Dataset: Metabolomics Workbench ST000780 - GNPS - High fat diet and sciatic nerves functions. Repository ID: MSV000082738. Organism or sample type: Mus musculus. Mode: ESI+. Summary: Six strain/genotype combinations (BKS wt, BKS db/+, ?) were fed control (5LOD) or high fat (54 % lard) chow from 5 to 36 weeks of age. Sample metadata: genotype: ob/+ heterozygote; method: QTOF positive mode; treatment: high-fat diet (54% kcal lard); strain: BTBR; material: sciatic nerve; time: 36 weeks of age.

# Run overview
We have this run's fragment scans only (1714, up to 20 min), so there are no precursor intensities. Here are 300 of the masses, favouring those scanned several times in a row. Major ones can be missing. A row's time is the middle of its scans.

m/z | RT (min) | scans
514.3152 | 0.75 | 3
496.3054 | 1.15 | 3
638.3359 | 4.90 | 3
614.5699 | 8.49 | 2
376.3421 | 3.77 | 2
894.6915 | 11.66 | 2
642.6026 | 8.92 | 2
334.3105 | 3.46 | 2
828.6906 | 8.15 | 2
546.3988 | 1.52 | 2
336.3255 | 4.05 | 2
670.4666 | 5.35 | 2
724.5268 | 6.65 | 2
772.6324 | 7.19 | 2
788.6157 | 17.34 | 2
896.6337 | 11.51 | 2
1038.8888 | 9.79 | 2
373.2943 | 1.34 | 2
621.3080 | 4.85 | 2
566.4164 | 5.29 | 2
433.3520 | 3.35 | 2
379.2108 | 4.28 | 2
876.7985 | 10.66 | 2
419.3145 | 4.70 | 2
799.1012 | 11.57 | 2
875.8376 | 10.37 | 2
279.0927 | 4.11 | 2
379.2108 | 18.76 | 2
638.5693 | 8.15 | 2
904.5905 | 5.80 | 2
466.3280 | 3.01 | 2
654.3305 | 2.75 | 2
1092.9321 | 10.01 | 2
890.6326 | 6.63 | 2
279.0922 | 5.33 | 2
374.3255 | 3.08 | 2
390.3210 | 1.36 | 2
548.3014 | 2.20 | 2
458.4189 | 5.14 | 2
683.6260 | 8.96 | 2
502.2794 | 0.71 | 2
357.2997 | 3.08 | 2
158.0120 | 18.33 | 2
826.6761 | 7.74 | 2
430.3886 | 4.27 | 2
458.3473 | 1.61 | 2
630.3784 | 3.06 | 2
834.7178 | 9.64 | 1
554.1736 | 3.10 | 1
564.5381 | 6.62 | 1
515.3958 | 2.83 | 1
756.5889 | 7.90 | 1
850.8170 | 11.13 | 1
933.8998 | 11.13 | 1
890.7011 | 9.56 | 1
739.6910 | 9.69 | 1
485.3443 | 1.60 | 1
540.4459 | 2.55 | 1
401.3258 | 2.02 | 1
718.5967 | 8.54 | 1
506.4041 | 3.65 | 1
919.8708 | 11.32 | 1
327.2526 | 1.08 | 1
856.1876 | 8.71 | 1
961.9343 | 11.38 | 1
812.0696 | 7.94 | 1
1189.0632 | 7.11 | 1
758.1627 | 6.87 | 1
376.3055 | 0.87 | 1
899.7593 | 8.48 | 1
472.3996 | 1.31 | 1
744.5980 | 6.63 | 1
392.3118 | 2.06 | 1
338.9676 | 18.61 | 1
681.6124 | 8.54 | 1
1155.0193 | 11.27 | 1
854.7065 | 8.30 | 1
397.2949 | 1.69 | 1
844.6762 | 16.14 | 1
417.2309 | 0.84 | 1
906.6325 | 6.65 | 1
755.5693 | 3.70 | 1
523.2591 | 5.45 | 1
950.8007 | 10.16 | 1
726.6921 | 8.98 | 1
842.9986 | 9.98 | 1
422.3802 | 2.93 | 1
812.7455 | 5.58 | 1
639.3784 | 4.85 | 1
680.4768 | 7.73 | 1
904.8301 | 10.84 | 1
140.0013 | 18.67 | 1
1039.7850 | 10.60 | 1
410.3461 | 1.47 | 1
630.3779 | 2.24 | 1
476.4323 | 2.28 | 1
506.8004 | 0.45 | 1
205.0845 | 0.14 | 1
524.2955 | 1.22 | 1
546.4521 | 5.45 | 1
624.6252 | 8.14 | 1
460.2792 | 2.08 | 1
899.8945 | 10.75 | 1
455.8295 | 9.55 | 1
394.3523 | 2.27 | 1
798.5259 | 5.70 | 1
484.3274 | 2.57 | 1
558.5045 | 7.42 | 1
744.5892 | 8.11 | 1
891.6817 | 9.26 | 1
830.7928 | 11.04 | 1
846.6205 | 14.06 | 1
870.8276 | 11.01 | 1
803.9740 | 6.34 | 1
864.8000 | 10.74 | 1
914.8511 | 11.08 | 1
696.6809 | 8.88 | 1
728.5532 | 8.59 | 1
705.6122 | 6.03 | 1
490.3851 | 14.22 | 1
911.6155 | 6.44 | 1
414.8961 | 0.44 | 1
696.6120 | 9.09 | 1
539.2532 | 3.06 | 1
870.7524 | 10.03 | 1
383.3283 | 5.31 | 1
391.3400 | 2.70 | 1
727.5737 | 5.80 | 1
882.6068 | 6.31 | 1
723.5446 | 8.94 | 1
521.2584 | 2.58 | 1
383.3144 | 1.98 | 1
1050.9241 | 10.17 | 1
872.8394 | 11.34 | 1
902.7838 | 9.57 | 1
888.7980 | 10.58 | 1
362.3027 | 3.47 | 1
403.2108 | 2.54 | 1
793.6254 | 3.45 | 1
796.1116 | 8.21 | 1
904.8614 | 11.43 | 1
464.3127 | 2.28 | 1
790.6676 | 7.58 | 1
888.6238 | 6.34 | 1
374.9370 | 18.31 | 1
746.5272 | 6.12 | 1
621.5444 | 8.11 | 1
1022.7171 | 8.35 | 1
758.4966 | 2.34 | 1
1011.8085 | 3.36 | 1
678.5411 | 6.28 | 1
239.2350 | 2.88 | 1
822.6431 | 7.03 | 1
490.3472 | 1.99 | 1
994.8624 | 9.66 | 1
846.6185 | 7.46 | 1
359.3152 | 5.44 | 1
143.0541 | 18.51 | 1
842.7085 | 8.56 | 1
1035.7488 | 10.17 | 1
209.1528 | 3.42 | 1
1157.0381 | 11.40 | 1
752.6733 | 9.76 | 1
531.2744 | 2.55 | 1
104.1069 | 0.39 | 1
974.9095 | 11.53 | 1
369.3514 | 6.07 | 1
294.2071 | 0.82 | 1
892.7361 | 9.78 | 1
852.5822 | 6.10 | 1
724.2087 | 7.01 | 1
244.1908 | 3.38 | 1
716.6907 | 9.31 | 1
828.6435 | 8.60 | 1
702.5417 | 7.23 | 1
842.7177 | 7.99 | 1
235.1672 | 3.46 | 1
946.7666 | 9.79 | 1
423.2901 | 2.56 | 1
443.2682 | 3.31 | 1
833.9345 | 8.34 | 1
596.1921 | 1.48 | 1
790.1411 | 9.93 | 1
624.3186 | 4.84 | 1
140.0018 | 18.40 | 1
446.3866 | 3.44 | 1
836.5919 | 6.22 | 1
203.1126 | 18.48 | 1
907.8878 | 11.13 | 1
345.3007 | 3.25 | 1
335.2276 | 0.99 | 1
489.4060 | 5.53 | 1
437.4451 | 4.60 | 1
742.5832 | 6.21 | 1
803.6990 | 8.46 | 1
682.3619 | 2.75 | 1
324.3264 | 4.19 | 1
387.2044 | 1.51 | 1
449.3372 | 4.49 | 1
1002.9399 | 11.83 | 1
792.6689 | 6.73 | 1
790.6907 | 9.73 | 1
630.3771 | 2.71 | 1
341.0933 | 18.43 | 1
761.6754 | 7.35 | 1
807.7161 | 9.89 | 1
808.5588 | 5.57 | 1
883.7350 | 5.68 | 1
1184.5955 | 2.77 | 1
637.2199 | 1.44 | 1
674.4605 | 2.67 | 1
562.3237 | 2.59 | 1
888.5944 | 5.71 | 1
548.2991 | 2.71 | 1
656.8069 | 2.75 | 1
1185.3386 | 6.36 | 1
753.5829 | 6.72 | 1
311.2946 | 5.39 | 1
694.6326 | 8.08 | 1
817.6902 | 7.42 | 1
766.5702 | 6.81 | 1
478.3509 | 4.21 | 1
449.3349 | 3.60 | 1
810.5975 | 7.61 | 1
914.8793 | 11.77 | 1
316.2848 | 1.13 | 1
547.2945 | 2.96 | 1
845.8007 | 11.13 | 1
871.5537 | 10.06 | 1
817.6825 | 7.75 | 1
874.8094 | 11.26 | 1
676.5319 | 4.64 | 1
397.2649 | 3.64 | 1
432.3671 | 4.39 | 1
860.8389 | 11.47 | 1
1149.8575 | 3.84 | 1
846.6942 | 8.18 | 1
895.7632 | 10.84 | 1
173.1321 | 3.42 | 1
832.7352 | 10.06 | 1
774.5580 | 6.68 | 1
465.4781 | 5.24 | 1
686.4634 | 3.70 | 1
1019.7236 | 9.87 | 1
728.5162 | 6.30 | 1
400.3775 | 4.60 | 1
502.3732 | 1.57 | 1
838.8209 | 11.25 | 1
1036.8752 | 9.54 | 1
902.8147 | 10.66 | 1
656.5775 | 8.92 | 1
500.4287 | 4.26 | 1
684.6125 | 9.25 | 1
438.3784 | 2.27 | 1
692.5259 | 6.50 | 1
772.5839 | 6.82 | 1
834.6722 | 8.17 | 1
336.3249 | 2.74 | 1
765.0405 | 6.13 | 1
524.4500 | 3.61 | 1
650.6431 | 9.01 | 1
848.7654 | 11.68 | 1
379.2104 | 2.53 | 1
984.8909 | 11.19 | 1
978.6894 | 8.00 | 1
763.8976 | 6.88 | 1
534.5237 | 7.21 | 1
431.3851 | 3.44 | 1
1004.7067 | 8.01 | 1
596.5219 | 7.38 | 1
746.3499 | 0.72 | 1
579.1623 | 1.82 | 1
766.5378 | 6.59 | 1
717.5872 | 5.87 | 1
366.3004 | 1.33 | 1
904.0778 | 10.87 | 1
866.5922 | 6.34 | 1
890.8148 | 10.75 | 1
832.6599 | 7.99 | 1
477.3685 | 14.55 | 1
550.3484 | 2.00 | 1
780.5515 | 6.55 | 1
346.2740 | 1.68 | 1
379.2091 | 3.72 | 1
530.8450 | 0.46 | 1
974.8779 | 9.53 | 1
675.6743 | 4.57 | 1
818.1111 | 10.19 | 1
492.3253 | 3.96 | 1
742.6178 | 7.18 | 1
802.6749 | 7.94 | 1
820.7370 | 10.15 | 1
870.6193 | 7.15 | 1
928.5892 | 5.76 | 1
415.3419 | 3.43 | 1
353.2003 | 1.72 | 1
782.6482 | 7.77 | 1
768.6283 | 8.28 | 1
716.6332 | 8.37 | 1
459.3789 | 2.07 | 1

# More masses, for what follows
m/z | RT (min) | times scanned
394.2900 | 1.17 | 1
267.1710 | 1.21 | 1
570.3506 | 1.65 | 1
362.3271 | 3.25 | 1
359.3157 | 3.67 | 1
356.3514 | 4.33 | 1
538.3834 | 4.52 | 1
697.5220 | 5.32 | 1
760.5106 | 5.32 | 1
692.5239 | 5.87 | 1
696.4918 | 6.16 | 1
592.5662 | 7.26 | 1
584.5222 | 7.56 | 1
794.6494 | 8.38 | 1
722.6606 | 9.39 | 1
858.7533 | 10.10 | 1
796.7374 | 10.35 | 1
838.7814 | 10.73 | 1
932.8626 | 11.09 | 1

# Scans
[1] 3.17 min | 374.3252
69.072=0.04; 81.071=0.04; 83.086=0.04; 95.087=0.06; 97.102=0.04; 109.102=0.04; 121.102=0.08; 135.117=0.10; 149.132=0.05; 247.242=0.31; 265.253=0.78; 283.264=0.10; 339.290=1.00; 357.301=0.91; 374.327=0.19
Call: [M+NH4]+ of MG 18:1, C21H40O4.
Fragment ions: m/z 374.327 precursor; m/z 357.301 C21H41O4+; m/z 339.290 C21H39O3+; m/z 283.264 C18H35O2+; m/z 265.253 C18H33O+; m/z 247.242 C18H31+; m/z 135.117 C10H15+; m/z 121.102 C9H13+; m/z 109.102 C8H13+; m/z 95.087 C7H11+; m/z 83.086 C6H11+; m/z 81.071 C6H9+

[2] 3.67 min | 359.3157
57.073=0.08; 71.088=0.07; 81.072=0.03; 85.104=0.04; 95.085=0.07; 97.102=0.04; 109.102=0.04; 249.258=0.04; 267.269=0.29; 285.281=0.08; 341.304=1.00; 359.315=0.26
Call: [M+H]+ of C21H42O4. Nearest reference: MG 18:0; the fit is partial. Compound class: monoacylglycerol.
Fragment ions: m/z 359.315 precursor; m/z 341.304 C21H41O3+; m/z 285.281 C18H37O2+; m/z 267.269 C18H35O+; m/z 249.258 C18H33+; m/z 109.102 C8H13+; m/z 97.102 C7H13+; m/z 95.085 C7H11+

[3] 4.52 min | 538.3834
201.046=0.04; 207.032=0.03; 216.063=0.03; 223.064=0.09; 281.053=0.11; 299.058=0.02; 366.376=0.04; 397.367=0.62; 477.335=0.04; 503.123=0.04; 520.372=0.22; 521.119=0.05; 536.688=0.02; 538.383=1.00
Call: lysophosphatidylethanolamine; LPE 22:0; C27H56NO7P; [M+H]+. The spectrum gives chain length, not branching or attachment site.
Fragment ions: m/z 538.383 precursor; m/z 477.335 C25H50O6P+; m/z 397.367 C25H49O3+; m/z 366.376 C24H48NO+; m/z 216.063 C5H15NO6P+

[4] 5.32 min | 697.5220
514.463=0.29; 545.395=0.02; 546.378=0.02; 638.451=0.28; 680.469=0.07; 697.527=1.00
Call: Likely the lipid SM 32:1;O2 (C37H75N2O6P, [M+Na]+).
Fragment ions: m/z 697.527 precursor; m/z 638.451 C34H66NNaO6P+

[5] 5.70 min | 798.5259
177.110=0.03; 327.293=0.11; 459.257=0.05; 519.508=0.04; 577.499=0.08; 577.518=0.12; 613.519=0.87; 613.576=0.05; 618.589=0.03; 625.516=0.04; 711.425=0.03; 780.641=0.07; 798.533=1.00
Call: Fragments are those of a phosphatidylserine. Mass fits PS 37:4, C43H76NO10P, as [M+H]+.
Fragment ions: m/z 798.533 precursor; m/z 613.519 C40H69O4+; m/z 577.518 C37H69O4+

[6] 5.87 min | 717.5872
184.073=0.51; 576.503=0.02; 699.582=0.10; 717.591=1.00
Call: SM 35:1;O2, C40H81N2O6P, [M+H]+; sphingomyelin by its class-specific fragments.
Fragment ions: m/z 717.591 precursor; m/z 699.582 C40H80N2O5P+; m/z 184.073 C5H15NO4P+

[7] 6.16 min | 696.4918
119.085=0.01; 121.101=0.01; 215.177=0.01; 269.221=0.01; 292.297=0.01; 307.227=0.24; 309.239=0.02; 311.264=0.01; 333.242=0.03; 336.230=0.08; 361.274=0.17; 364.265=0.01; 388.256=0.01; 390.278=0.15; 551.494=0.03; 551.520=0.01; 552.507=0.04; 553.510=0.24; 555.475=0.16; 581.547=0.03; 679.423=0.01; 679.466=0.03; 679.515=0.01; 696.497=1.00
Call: Tentatively the lipid PE O-34:5 (C39H70NO7P, [M+H]+).
Fragment ions: m/z 696.497 precursor; m/z 555.475 C37H63O3+; m/z 390.278 C20H41NO4P+; m/z 361.274 C23H37O3+; m/z 336.230 C16H35NO4P+; m/z 333.242 C21H33O3+; m/z 307.227 C19H31O3+; m/z 119.085 C9H11+

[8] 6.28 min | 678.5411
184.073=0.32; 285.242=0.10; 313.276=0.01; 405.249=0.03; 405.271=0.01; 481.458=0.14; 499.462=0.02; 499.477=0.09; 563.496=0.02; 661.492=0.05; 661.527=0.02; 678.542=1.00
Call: ether phosphatidylcholine; PC O-29:0; C37H76NO7P; [M+H]+.
Fragment ions: m/z 678.542 precursor; m/z 499.477 C34H61NO+•; m/z 285.242 C17H33O3+; m/z 184.073 C5H15NO4P+

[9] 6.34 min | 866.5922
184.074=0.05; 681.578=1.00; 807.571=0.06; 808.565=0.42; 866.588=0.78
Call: [M+H]+ of PS 42:5, C48H84NO10P (rule-based lipid annotation).
Fragment ions: m/z 866.588 precursor; m/z 808.565 C46H81O9P+•

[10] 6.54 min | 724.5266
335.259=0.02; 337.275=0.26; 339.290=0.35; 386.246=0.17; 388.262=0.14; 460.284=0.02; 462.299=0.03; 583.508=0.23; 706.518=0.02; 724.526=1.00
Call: Tentatively the lipid PE O-36:5 (C41H74NO7P, [M+H]+).
Fragment ions: m/z 724.526 precursor; m/z 706.518 C41H73NO6P+; m/z 583.508 C39H67O3+; m/z 462.299 C23H45NO6P+; m/z 460.284 C23H43NO6P+; m/z 386.246 C20H37NO4P+; m/z 339.290 C21H39O3+; m/z 337.275 C21H37O3+; m/z 335.259 C21H35O3+

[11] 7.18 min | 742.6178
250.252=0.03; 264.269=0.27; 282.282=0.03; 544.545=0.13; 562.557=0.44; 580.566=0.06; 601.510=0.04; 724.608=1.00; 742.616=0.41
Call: [M+H]+ of HexCer 37:1;O2, C43H83NO8.
Fragment ions: m/z 742.616 precursor; m/z 724.608 C43H82NO7+; m/z 580.566 C37H74NO3+; m/z 562.557 C37H72NO2+; m/z 544.545 C37H70NO+; m/z 264.269 C18H34N+

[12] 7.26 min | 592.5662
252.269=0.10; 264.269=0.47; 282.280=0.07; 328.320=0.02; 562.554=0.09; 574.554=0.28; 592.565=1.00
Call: Lipid: Cer 18:1;O2/20:1 (C38H73NO3, [M+H]+).
Fragment ions: m/z 592.565 precursor; m/z 574.554 C38H72NO2+; m/z 328.320 C20H42NO2+; m/z 282.280 C18H36NO+; m/z 264.269 C18H34N+; m/z 252.269 C17H34N+

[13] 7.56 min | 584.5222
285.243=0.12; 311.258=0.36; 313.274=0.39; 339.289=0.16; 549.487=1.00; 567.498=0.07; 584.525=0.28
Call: diacylglycerol; DG 32:1; C35H66O5; [M+NH4]+. Only the total of carbons and double bonds is known.
Fragment ions: m/z 584.525 precursor; m/z 567.498 C35H67O5+; m/z 549.487 C35H65O4+; m/z 339.289 C21H39O3+; m/z 313.274 C19H37O3+; m/z 311.258 C19H35O3+; m/z 285.243 C17H33O3+

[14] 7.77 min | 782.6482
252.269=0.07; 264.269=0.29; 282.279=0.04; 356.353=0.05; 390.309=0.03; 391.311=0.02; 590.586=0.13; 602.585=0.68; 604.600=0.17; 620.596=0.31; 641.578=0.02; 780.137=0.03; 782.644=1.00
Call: HexCer 18:1;O2/22:1, C46H87NO8, [M+H]+; hexosylceramide by its class-specific fragments.
Fragment ions: m/z 782.644 precursor; m/z 620.596 C40H78NO3+; m/z 604.600 C44H76+•; m/z 602.585 C40H76NO2+; m/z 590.586 C39H76NO2+; m/z 356.353 C22H46NO2+; m/z 282.279 C18H36NO+; m/z 264.269 C18H34N+; m/z 252.269 C17H34N+

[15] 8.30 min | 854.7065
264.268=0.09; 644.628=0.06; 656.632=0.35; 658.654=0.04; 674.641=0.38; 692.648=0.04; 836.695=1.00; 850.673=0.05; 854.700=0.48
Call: Tentatively the lipid HexCer 44:2;O3 (C50H95NO9, [M+H]+).
Fragment ions: m/z 836.695 C50H94NO8+; m/z 674.641 C48H82O+•; m/z 264.268 C18H34N+

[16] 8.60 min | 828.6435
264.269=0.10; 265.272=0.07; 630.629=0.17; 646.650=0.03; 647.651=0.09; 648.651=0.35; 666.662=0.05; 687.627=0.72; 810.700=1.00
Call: PE 42:2, C47H90NO8P, [M+H]+; phosphatidylethanolamine by its class-specific fragments.
Fragment ions: m/z 264.269 C18H34N+

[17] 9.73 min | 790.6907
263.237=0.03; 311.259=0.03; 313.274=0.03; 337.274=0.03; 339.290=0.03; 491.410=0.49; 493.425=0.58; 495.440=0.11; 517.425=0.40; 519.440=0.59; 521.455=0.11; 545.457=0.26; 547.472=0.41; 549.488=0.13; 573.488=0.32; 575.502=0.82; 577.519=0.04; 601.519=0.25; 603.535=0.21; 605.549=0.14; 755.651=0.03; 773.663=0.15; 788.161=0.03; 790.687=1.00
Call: [M+NH4]+ of TG 46:3, C49H88O6 (rule-based lipid annotation).
Fragment ions: m/z 790.687 precursor; m/z 773.663 C49H89O6+; m/z 605.549 C39H73O4+; m/z 603.535 C39H71O4+; m/z 601.519 C39H69O4+; m/z 577.519 C37H69O4+; m/z 575.502 C37H67O4+; m/z 573.488 C37H65O4+; m/z 549.488 C35H65O4+; m/z 547.472 C35H63O4+; m/z 545.457 C35H61O4+; m/z 521.455 C33H61O4+; m/z 519.440 C33H59O4+; m/z 517.425 C33H57O4+; m/z 495.440 C31H59O4+; m/z 493.425 C31H57O4+; m/z 491.410 C31H55O4+; m/z 263.237 C18H31O+

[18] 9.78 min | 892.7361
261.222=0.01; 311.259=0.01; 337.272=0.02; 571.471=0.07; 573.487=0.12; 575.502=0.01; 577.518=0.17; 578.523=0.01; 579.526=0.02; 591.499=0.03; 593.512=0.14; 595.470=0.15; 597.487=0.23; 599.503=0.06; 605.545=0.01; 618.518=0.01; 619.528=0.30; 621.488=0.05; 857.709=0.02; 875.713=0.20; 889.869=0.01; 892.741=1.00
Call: [M+NH4]+ of TG 54:8, C57H94O6 (rule-based lipid annotation).
Fragment ions: m/z 892.741 precursor; m/z 875.713 C57H95O6+; m/z 857.709 C57H93O5+; m/z 621.488 C41H65O4+; m/z 619.528 C39H71O5+; m/z 599.503 C39H67O4+; m/z 597.487 C39H65O4+; m/z 595.470 C39H63O4+; m/z 591.499 C37H67O5+; m/z 577.518 C37H69O4+; m/z 573.487 C37H65O4+; m/z 571.471 C37H63O4+; m/z 261.222 C18H29O+

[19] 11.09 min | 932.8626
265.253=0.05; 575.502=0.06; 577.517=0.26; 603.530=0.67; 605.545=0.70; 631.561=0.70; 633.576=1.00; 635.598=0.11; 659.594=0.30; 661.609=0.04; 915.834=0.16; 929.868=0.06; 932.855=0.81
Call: triacylglycerol; TG 56:2; C59H110O6; [M+NH4]+.
Fragment ions: m/z 635.598 C41H79O4+; m/z 575.502 C37H67O4+; m/z 265.253 C18H33O+

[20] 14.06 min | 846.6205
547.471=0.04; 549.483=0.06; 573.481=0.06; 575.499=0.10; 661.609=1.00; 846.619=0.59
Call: Lipid: PS 40:1 (C46H88NO10P, [M+H]+).
Fragment ions: m/z 846.619 precursor; m/z 547.471 C35H63O4+

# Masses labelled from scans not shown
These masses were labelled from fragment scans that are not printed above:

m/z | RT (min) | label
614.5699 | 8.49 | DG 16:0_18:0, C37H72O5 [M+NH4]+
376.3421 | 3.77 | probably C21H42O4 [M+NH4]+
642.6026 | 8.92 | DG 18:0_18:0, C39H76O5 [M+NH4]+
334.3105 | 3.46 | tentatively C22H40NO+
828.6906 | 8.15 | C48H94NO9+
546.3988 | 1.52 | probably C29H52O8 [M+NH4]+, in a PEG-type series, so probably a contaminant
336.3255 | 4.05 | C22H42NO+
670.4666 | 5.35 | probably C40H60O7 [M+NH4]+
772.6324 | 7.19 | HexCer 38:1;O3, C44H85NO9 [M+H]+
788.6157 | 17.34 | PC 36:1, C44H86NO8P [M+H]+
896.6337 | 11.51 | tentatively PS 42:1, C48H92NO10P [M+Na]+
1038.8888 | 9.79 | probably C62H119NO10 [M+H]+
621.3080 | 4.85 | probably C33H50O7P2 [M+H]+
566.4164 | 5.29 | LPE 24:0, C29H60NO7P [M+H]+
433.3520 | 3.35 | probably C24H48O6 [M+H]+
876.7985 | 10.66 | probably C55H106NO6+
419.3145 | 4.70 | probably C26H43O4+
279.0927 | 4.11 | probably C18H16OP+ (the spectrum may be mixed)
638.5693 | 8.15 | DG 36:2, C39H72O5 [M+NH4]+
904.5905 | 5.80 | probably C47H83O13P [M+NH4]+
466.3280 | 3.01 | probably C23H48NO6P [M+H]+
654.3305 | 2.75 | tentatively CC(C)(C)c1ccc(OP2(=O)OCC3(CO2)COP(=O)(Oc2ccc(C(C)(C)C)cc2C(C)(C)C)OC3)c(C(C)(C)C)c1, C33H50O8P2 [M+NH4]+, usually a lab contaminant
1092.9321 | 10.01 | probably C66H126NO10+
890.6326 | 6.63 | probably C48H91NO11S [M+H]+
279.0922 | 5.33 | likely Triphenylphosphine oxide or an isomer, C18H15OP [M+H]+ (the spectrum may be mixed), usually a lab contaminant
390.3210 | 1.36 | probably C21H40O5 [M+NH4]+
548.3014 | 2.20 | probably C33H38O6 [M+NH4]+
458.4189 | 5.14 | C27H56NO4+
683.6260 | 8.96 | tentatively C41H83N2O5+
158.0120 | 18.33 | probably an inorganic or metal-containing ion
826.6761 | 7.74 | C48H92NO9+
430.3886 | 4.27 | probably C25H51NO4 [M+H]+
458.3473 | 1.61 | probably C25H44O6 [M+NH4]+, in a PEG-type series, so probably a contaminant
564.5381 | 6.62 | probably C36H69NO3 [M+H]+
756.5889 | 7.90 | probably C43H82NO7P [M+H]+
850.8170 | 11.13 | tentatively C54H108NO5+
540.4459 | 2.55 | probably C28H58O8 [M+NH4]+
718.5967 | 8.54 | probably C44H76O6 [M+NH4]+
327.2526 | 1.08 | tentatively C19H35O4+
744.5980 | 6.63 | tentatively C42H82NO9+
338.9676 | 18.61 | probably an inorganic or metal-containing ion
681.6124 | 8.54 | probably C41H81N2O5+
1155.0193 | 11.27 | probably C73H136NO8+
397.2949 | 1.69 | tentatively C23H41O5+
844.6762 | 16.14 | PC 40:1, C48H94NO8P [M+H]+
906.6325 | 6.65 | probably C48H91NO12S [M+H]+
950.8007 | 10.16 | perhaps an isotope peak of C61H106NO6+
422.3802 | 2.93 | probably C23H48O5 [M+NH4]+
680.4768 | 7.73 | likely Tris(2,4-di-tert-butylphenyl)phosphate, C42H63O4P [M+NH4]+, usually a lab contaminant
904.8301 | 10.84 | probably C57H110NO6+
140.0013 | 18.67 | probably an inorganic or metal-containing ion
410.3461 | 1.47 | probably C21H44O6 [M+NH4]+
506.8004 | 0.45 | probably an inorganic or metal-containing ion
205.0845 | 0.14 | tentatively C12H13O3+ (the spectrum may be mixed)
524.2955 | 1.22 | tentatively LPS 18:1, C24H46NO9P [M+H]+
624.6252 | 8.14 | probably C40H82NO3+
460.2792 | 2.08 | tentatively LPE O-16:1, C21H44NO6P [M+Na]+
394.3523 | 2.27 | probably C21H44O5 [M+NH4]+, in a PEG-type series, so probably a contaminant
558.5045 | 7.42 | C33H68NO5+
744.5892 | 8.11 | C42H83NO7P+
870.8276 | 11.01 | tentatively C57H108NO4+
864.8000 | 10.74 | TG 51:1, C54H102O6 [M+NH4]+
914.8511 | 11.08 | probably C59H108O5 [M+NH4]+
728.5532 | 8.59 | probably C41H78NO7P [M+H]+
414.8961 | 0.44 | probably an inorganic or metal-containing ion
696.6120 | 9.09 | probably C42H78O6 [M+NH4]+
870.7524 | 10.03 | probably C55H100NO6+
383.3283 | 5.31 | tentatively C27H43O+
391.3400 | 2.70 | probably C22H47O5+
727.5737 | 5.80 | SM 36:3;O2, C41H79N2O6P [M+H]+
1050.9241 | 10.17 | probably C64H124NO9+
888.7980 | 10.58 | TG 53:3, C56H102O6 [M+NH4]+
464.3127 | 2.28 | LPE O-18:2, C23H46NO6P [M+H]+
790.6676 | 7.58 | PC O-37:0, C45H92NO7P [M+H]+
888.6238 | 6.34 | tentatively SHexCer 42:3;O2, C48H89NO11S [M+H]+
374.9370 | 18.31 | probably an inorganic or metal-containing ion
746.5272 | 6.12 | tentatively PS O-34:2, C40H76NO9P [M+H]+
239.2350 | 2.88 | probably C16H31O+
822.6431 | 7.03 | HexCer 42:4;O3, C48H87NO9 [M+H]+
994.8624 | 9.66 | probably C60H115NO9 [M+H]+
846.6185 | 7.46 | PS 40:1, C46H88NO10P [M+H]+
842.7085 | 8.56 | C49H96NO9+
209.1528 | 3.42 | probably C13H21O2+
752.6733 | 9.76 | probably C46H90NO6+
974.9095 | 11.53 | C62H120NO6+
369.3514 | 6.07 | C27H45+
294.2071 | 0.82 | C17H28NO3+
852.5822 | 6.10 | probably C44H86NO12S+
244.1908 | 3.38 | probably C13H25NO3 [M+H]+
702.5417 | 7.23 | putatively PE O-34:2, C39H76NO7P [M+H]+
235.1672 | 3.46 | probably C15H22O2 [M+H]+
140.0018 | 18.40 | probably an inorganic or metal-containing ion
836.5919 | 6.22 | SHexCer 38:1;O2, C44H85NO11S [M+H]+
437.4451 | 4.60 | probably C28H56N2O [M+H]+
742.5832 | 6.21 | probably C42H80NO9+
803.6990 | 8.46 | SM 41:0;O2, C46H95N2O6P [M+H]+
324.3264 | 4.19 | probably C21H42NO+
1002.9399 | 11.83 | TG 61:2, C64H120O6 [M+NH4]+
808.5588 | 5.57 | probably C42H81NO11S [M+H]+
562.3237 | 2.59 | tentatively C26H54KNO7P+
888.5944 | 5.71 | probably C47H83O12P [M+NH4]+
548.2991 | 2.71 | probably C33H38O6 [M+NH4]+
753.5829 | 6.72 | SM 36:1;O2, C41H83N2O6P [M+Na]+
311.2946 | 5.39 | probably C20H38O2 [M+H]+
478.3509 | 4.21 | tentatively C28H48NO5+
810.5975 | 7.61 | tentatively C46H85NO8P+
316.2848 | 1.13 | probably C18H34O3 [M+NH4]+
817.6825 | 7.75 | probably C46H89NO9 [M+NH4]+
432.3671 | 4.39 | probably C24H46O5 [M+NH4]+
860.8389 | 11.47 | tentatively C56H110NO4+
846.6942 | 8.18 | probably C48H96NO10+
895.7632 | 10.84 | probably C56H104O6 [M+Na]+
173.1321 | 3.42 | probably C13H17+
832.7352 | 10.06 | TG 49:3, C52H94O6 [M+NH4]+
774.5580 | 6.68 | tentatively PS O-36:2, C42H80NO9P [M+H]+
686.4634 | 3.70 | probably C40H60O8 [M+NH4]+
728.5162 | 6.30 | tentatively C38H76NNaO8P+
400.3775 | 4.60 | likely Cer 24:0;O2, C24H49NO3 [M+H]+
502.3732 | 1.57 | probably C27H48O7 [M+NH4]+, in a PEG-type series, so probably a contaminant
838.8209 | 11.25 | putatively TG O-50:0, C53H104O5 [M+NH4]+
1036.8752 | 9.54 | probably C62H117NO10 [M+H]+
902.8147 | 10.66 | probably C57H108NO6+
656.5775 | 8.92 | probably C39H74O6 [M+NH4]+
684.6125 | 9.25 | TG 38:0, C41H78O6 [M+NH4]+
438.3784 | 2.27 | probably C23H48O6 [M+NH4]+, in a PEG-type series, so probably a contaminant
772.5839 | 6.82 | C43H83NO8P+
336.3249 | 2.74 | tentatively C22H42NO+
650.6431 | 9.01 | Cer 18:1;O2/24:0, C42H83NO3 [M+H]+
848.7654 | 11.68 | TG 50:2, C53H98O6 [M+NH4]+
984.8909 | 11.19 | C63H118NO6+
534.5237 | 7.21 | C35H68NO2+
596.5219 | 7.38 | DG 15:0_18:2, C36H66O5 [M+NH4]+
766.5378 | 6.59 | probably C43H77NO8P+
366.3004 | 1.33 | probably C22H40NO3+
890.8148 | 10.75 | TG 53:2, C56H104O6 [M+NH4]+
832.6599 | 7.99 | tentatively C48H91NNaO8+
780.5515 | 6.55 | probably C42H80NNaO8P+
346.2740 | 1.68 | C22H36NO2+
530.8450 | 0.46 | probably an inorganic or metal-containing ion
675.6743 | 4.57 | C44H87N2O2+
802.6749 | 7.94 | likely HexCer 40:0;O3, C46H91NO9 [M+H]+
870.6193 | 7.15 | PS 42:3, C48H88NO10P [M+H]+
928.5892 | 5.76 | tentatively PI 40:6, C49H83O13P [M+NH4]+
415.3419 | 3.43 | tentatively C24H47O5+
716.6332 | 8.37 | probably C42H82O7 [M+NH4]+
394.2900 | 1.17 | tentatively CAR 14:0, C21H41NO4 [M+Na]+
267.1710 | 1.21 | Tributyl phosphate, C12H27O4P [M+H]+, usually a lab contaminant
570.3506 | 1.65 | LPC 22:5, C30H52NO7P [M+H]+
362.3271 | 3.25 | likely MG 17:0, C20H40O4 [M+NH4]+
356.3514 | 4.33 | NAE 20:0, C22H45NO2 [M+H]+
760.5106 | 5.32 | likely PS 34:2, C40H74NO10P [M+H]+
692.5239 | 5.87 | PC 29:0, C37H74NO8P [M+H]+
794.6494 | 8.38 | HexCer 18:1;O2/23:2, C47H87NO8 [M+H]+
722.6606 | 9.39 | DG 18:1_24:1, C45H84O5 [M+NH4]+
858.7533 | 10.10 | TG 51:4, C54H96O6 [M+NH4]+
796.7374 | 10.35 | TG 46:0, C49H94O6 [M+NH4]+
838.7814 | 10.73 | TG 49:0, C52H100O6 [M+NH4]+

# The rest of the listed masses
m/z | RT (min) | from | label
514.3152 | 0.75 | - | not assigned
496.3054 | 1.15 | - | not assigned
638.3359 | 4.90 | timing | probably [M+NH4]+ of the molecule that gives 621.3080 (C33H50O7P2)
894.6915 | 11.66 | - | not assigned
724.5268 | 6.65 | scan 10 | tentatively PE O-36:5, C41H74NO7P [M+H]+
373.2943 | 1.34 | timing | probably [M+H]+ of the molecule that gives 390.3210 (C21H40O5)
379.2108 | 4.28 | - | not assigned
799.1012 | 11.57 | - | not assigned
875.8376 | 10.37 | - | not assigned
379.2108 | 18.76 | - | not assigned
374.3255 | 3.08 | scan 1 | MG 18:1, C21H40O4 [M+NH4]+
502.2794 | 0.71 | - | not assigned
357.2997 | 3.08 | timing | probably [M+H]+ of the molecule that gives 374.3255 (MG 18:1)
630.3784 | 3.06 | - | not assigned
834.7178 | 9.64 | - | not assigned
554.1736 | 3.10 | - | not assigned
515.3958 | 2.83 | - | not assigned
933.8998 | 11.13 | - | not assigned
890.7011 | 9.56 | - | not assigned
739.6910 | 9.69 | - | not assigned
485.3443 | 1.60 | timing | probably [M+H]+ of the molecule that gives 502.3732 (C27H48O7), in a PEG-type series, so probably a contaminant
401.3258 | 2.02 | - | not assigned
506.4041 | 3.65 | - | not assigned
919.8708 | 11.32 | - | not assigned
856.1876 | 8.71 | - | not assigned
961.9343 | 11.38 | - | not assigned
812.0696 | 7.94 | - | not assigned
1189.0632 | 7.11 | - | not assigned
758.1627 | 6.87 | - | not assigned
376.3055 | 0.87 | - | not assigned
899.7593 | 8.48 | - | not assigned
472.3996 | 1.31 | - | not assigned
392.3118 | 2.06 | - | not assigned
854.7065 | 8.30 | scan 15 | tentatively HexCer 44:2;O3, C50H95NO9 [M+H]+
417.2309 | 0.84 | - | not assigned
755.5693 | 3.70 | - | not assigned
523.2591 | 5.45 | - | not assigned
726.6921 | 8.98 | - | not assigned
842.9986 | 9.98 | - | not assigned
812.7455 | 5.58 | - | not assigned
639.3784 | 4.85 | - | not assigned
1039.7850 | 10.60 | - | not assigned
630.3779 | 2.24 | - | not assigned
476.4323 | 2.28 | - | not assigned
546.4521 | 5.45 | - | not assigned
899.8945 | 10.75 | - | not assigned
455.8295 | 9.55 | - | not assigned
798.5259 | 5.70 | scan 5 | PS 37:4, C43H76NO10P [M+H]+
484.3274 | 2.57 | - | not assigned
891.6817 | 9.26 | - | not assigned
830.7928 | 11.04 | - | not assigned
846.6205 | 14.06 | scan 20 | PS 40:1, C46H88NO10P [M+H]+
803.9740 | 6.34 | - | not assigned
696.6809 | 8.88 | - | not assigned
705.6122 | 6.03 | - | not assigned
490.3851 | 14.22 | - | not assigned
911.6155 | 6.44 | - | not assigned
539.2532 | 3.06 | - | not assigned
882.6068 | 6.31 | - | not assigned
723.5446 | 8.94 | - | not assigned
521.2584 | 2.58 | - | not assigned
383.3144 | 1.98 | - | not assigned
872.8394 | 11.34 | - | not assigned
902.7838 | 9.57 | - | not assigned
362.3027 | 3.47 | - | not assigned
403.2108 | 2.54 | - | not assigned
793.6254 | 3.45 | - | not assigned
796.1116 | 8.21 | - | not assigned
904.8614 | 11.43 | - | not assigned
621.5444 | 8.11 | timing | probably [M+H]+ of the molecule that gives 638.5693 (DG 36:2)
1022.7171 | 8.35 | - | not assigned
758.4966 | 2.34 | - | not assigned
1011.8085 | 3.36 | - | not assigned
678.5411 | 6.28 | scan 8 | PC O-29:0, C37H76NO7P [M+H]+
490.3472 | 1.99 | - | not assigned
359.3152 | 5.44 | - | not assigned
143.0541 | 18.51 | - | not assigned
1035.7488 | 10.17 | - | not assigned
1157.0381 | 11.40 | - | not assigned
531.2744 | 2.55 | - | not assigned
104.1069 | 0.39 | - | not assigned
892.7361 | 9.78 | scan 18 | TG 54:8, C57H94O6 [M+NH4]+
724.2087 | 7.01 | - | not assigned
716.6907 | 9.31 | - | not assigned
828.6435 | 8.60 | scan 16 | PE 42:2, C47H90NO8P [M+H]+
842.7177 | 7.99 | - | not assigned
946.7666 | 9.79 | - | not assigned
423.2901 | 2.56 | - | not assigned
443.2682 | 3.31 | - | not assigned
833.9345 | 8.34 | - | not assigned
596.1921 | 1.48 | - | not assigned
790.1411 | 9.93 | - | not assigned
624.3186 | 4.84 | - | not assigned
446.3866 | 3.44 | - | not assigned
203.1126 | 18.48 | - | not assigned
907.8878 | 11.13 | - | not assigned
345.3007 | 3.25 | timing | probably [M+H]+ of the molecule that gives 362.3271 (likely MG 17:0)
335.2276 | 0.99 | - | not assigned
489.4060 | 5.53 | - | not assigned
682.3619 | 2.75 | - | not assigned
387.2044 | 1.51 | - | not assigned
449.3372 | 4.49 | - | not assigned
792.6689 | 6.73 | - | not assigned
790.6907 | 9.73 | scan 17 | TG 46:3, C49H88O6 [M+NH4]+
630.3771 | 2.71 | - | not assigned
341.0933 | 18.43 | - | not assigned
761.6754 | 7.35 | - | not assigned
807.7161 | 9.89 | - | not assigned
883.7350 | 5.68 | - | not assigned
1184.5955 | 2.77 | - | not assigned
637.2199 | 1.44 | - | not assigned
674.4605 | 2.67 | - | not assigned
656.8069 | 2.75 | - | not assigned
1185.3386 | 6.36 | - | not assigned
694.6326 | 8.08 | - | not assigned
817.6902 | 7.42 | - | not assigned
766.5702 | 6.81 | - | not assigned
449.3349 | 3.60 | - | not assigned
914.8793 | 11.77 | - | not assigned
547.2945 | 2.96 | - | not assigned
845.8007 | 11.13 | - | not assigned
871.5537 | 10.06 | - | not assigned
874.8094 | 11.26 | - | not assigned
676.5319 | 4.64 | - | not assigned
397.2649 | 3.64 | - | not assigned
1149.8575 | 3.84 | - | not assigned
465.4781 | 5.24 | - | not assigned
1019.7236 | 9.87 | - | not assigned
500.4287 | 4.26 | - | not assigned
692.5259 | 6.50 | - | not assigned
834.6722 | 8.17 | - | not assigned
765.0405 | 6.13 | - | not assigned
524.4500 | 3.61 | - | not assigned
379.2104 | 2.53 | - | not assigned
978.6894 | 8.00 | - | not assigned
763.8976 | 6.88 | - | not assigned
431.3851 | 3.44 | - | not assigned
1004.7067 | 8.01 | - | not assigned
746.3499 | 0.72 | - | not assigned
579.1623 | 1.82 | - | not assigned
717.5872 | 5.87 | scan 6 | SM 35:1;O2, C40H81N2O6P [M+H]+
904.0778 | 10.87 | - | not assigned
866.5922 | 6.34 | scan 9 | PS 42:5, C48H84NO10P [M+H]+
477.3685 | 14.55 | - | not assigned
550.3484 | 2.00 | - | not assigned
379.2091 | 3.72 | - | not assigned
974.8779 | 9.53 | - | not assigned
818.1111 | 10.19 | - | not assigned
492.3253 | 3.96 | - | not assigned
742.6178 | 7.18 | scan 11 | HexCer 37:1;O2, C43H83NO8 [M+H]+
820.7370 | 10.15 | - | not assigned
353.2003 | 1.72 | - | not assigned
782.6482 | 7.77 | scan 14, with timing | HexCer 18:1;O2/22:1, C46H87NO8 [M+H]+, though it may just be [M+H-H2O]+ of the molecule that gives 817.6825 (C46H89NO9)
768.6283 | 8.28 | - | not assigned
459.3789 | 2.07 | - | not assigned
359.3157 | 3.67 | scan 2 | tentatively MG 18:0 or an isomer, C21H42O4 [M+H]+
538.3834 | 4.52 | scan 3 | LPE 22:0, C27H56NO7P [M+H]+
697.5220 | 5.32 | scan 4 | likely SM 32:1;O2, C37H75N2O6P [M+Na]+
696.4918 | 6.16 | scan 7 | tentatively PE O-34:5, C39H70NO7P [M+H]+
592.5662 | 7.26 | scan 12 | Cer 18:1;O2/20:1, C38H73NO3 [M+H]+
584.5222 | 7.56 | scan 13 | DG 32:1, C35H66O5 [M+NH4]+
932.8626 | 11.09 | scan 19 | TG 56:2, C59H110O6 [M+NH4]+

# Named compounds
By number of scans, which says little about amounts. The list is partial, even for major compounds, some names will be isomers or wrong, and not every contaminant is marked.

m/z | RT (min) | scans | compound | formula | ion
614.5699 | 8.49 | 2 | DG 16:0_18:0 | C37H72O5 | [M+NH4]+
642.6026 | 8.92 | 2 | DG 18:0_18:0 | C39H76O5 | [M+NH4]+
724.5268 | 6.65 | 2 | tentatively PE O-36:5 | C41H74NO7P | [M+H]+
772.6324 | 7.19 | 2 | HexCer 38:1;O3 | C44H85NO9 | [M+H]+
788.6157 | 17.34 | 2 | PC 36:1 | C44H86NO8P | [M+H]+
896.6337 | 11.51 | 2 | tentatively PS 42:1 | C48H92NO10P | [M+Na]+
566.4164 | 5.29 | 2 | LPE 24:0 | C29H60NO7P | [M+H]+
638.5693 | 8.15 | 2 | DG 36:2 | C39H72O5 | [M+NH4]+
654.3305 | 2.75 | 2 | tentatively CC(C)(C)c1ccc(OP2(=O)OCC3(CO2)COP(=O)(Oc2ccc(C(C)(C)C)cc2C(C)(C)C)OC3)c(C(C)(C)C)c1, usually a lab contaminant | C33H50O8P2 | [M+NH4]+
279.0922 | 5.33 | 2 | likely Triphenylphosphine oxide or an isomer (the spectrum may be mixed), usually a lab contaminant | C18H15OP | [M+H]+
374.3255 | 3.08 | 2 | MG 18:1 | C21H40O4 | [M+NH4]+
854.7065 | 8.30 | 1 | tentatively HexCer 44:2;O3 | C50H95NO9 | [M+H]+
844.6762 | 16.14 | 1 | PC 40:1 | C48H94NO8P | [M+H]+
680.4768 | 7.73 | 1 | likely Tris(2,4-di-tert-butylphenyl)phosphate, usually a lab contaminant | C42H63O4P | [M+NH4]+
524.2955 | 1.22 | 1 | tentatively LPS 18:1 | C24H46NO9P | [M+H]+
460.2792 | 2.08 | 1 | tentatively LPE O-16:1 | C21H44NO6P | [M+Na]+
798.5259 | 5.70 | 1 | PS 37:4 | C43H76NO10P | [M+H]+
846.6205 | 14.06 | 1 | PS 40:1 | C46H88NO10P | [M+H]+
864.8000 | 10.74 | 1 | TG 51:1 | C54H102O6 | [M+NH4]+
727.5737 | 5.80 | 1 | SM 36:3;O2 | C41H79N2O6P | [M+H]+
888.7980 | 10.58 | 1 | TG 53:3 | C56H102O6 | [M+NH4]+
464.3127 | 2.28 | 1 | LPE O-18:2 | C23H46NO6P | [M+H]+
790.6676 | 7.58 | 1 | PC O-37:0 | C45H92NO7P | [M+H]+
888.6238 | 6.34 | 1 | tentatively SHexCer 42:3;O2 | C48H89NO11S | [M+H]+
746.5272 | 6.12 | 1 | tentatively PS O-34:2 | C40H76NO9P | [M+H]+
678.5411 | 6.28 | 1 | PC O-29:0 | C37H76NO7P | [M+H]+
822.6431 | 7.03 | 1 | HexCer 42:4;O3 | C48H87NO9 | [M+H]+
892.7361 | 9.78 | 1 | TG 54:8 | C57H94O6 | [M+NH4]+
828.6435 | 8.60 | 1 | PE 42:2 | C47H90NO8P | [M+H]+
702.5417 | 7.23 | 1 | putatively PE O-34:2 | C39H76NO7P | [M+H]+
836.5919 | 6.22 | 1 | SHexCer 38:1;O2 | C44H85NO11S | [M+H]+
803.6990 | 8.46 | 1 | SM 41:0;O2 | C46H95N2O6P | [M+H]+
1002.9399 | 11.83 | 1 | TG 61:2 | C64H120O6 | [M+NH4]+
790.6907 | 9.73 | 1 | TG 46:3 | C49H88O6 | [M+NH4]+
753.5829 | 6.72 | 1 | SM 36:1;O2 | C41H83N2O6P | [M+Na]+
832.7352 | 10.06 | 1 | TG 49:3 | C52H94O6 | [M+NH4]+
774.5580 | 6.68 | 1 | tentatively PS O-36:2 | C42H80NO9P | [M+H]+
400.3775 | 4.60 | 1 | likely Cer 24:0;O2 | C24H49NO3 | [M+H]+
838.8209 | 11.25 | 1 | putatively TG O-50:0 | C53H104O5 | [M+NH4]+
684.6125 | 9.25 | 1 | TG 38:0 | C41H78O6 | [M+NH4]+
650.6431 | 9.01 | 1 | Cer 18:1;O2/24:0 | C42H83NO3 | [M+H]+
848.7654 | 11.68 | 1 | TG 50:2 | C53H98O6 | [M+NH4]+
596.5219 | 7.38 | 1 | DG 15:0_18:2 | C36H66O5 | [M+NH4]+
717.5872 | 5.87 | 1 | SM 35:1;O2 | C40H81N2O6P | [M+H]+
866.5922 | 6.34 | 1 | PS 42:5 | C48H84NO10P | [M+H]+
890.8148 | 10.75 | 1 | TG 53:2 | C56H104O6 | [M+NH4]+
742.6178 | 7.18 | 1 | HexCer 37:1;O2 | C43H83NO8 | [M+H]+
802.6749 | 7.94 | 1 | likely HexCer 40:0;O3 | C46H91NO9 | [M+H]+
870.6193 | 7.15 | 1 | PS 42:3 | C48H88NO10P | [M+H]+
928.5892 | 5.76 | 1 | tentatively PI 40:6 | C49H83O13P | [M+NH4]+
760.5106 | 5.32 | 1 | likely PS 34:2 | C40H74NO10P | [M+H]+
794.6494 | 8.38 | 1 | HexCer 18:1;O2/23:2 | C47H87NO8 | [M+H]+
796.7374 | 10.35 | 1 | TG 46:0 | C49H94O6 | [M+NH4]+
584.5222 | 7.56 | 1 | DG 32:1 | C35H66O5 | [M+NH4]+
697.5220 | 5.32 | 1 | likely SM 32:1;O2 | C37H75N2O6P | [M+Na]+
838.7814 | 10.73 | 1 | TG 49:0 | C52H100O6 | [M+NH4]+
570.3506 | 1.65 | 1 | LPC 22:5 | C30H52NO7P | [M+H]+
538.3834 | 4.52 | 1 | LPE 22:0 | C27H56NO7P | [M+H]+
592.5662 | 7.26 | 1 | Cer 18:1;O2/20:1 | C38H73NO3 | [M+H]+
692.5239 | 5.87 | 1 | PC 29:0 | C37H74NO8P | [M+H]+
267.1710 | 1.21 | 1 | Tributyl phosphate, usually a lab contaminant | C12H27O4P | [M+H]+
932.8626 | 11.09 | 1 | TG 56:2 | C59H110O6 | [M+NH4]+
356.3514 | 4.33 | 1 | NAE 20:0 | C22H45NO2 | [M+H]+
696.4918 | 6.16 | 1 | tentatively PE O-34:5 | C39H70NO7P | [M+H]+
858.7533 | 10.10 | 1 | TG 51:4 | C54H96O6 | [M+NH4]+
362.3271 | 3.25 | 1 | likely MG 17:0 | C20H40O4 | [M+NH4]+
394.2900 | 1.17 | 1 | tentatively CAR 14:0 | C21H41NO4 | [M+Na]+
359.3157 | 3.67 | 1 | tentatively MG 18:0 or an isomer | C21H42O4 | [M+H]+
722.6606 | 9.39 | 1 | DG 18:1_24:1 | C45H84O5 | [M+NH4]+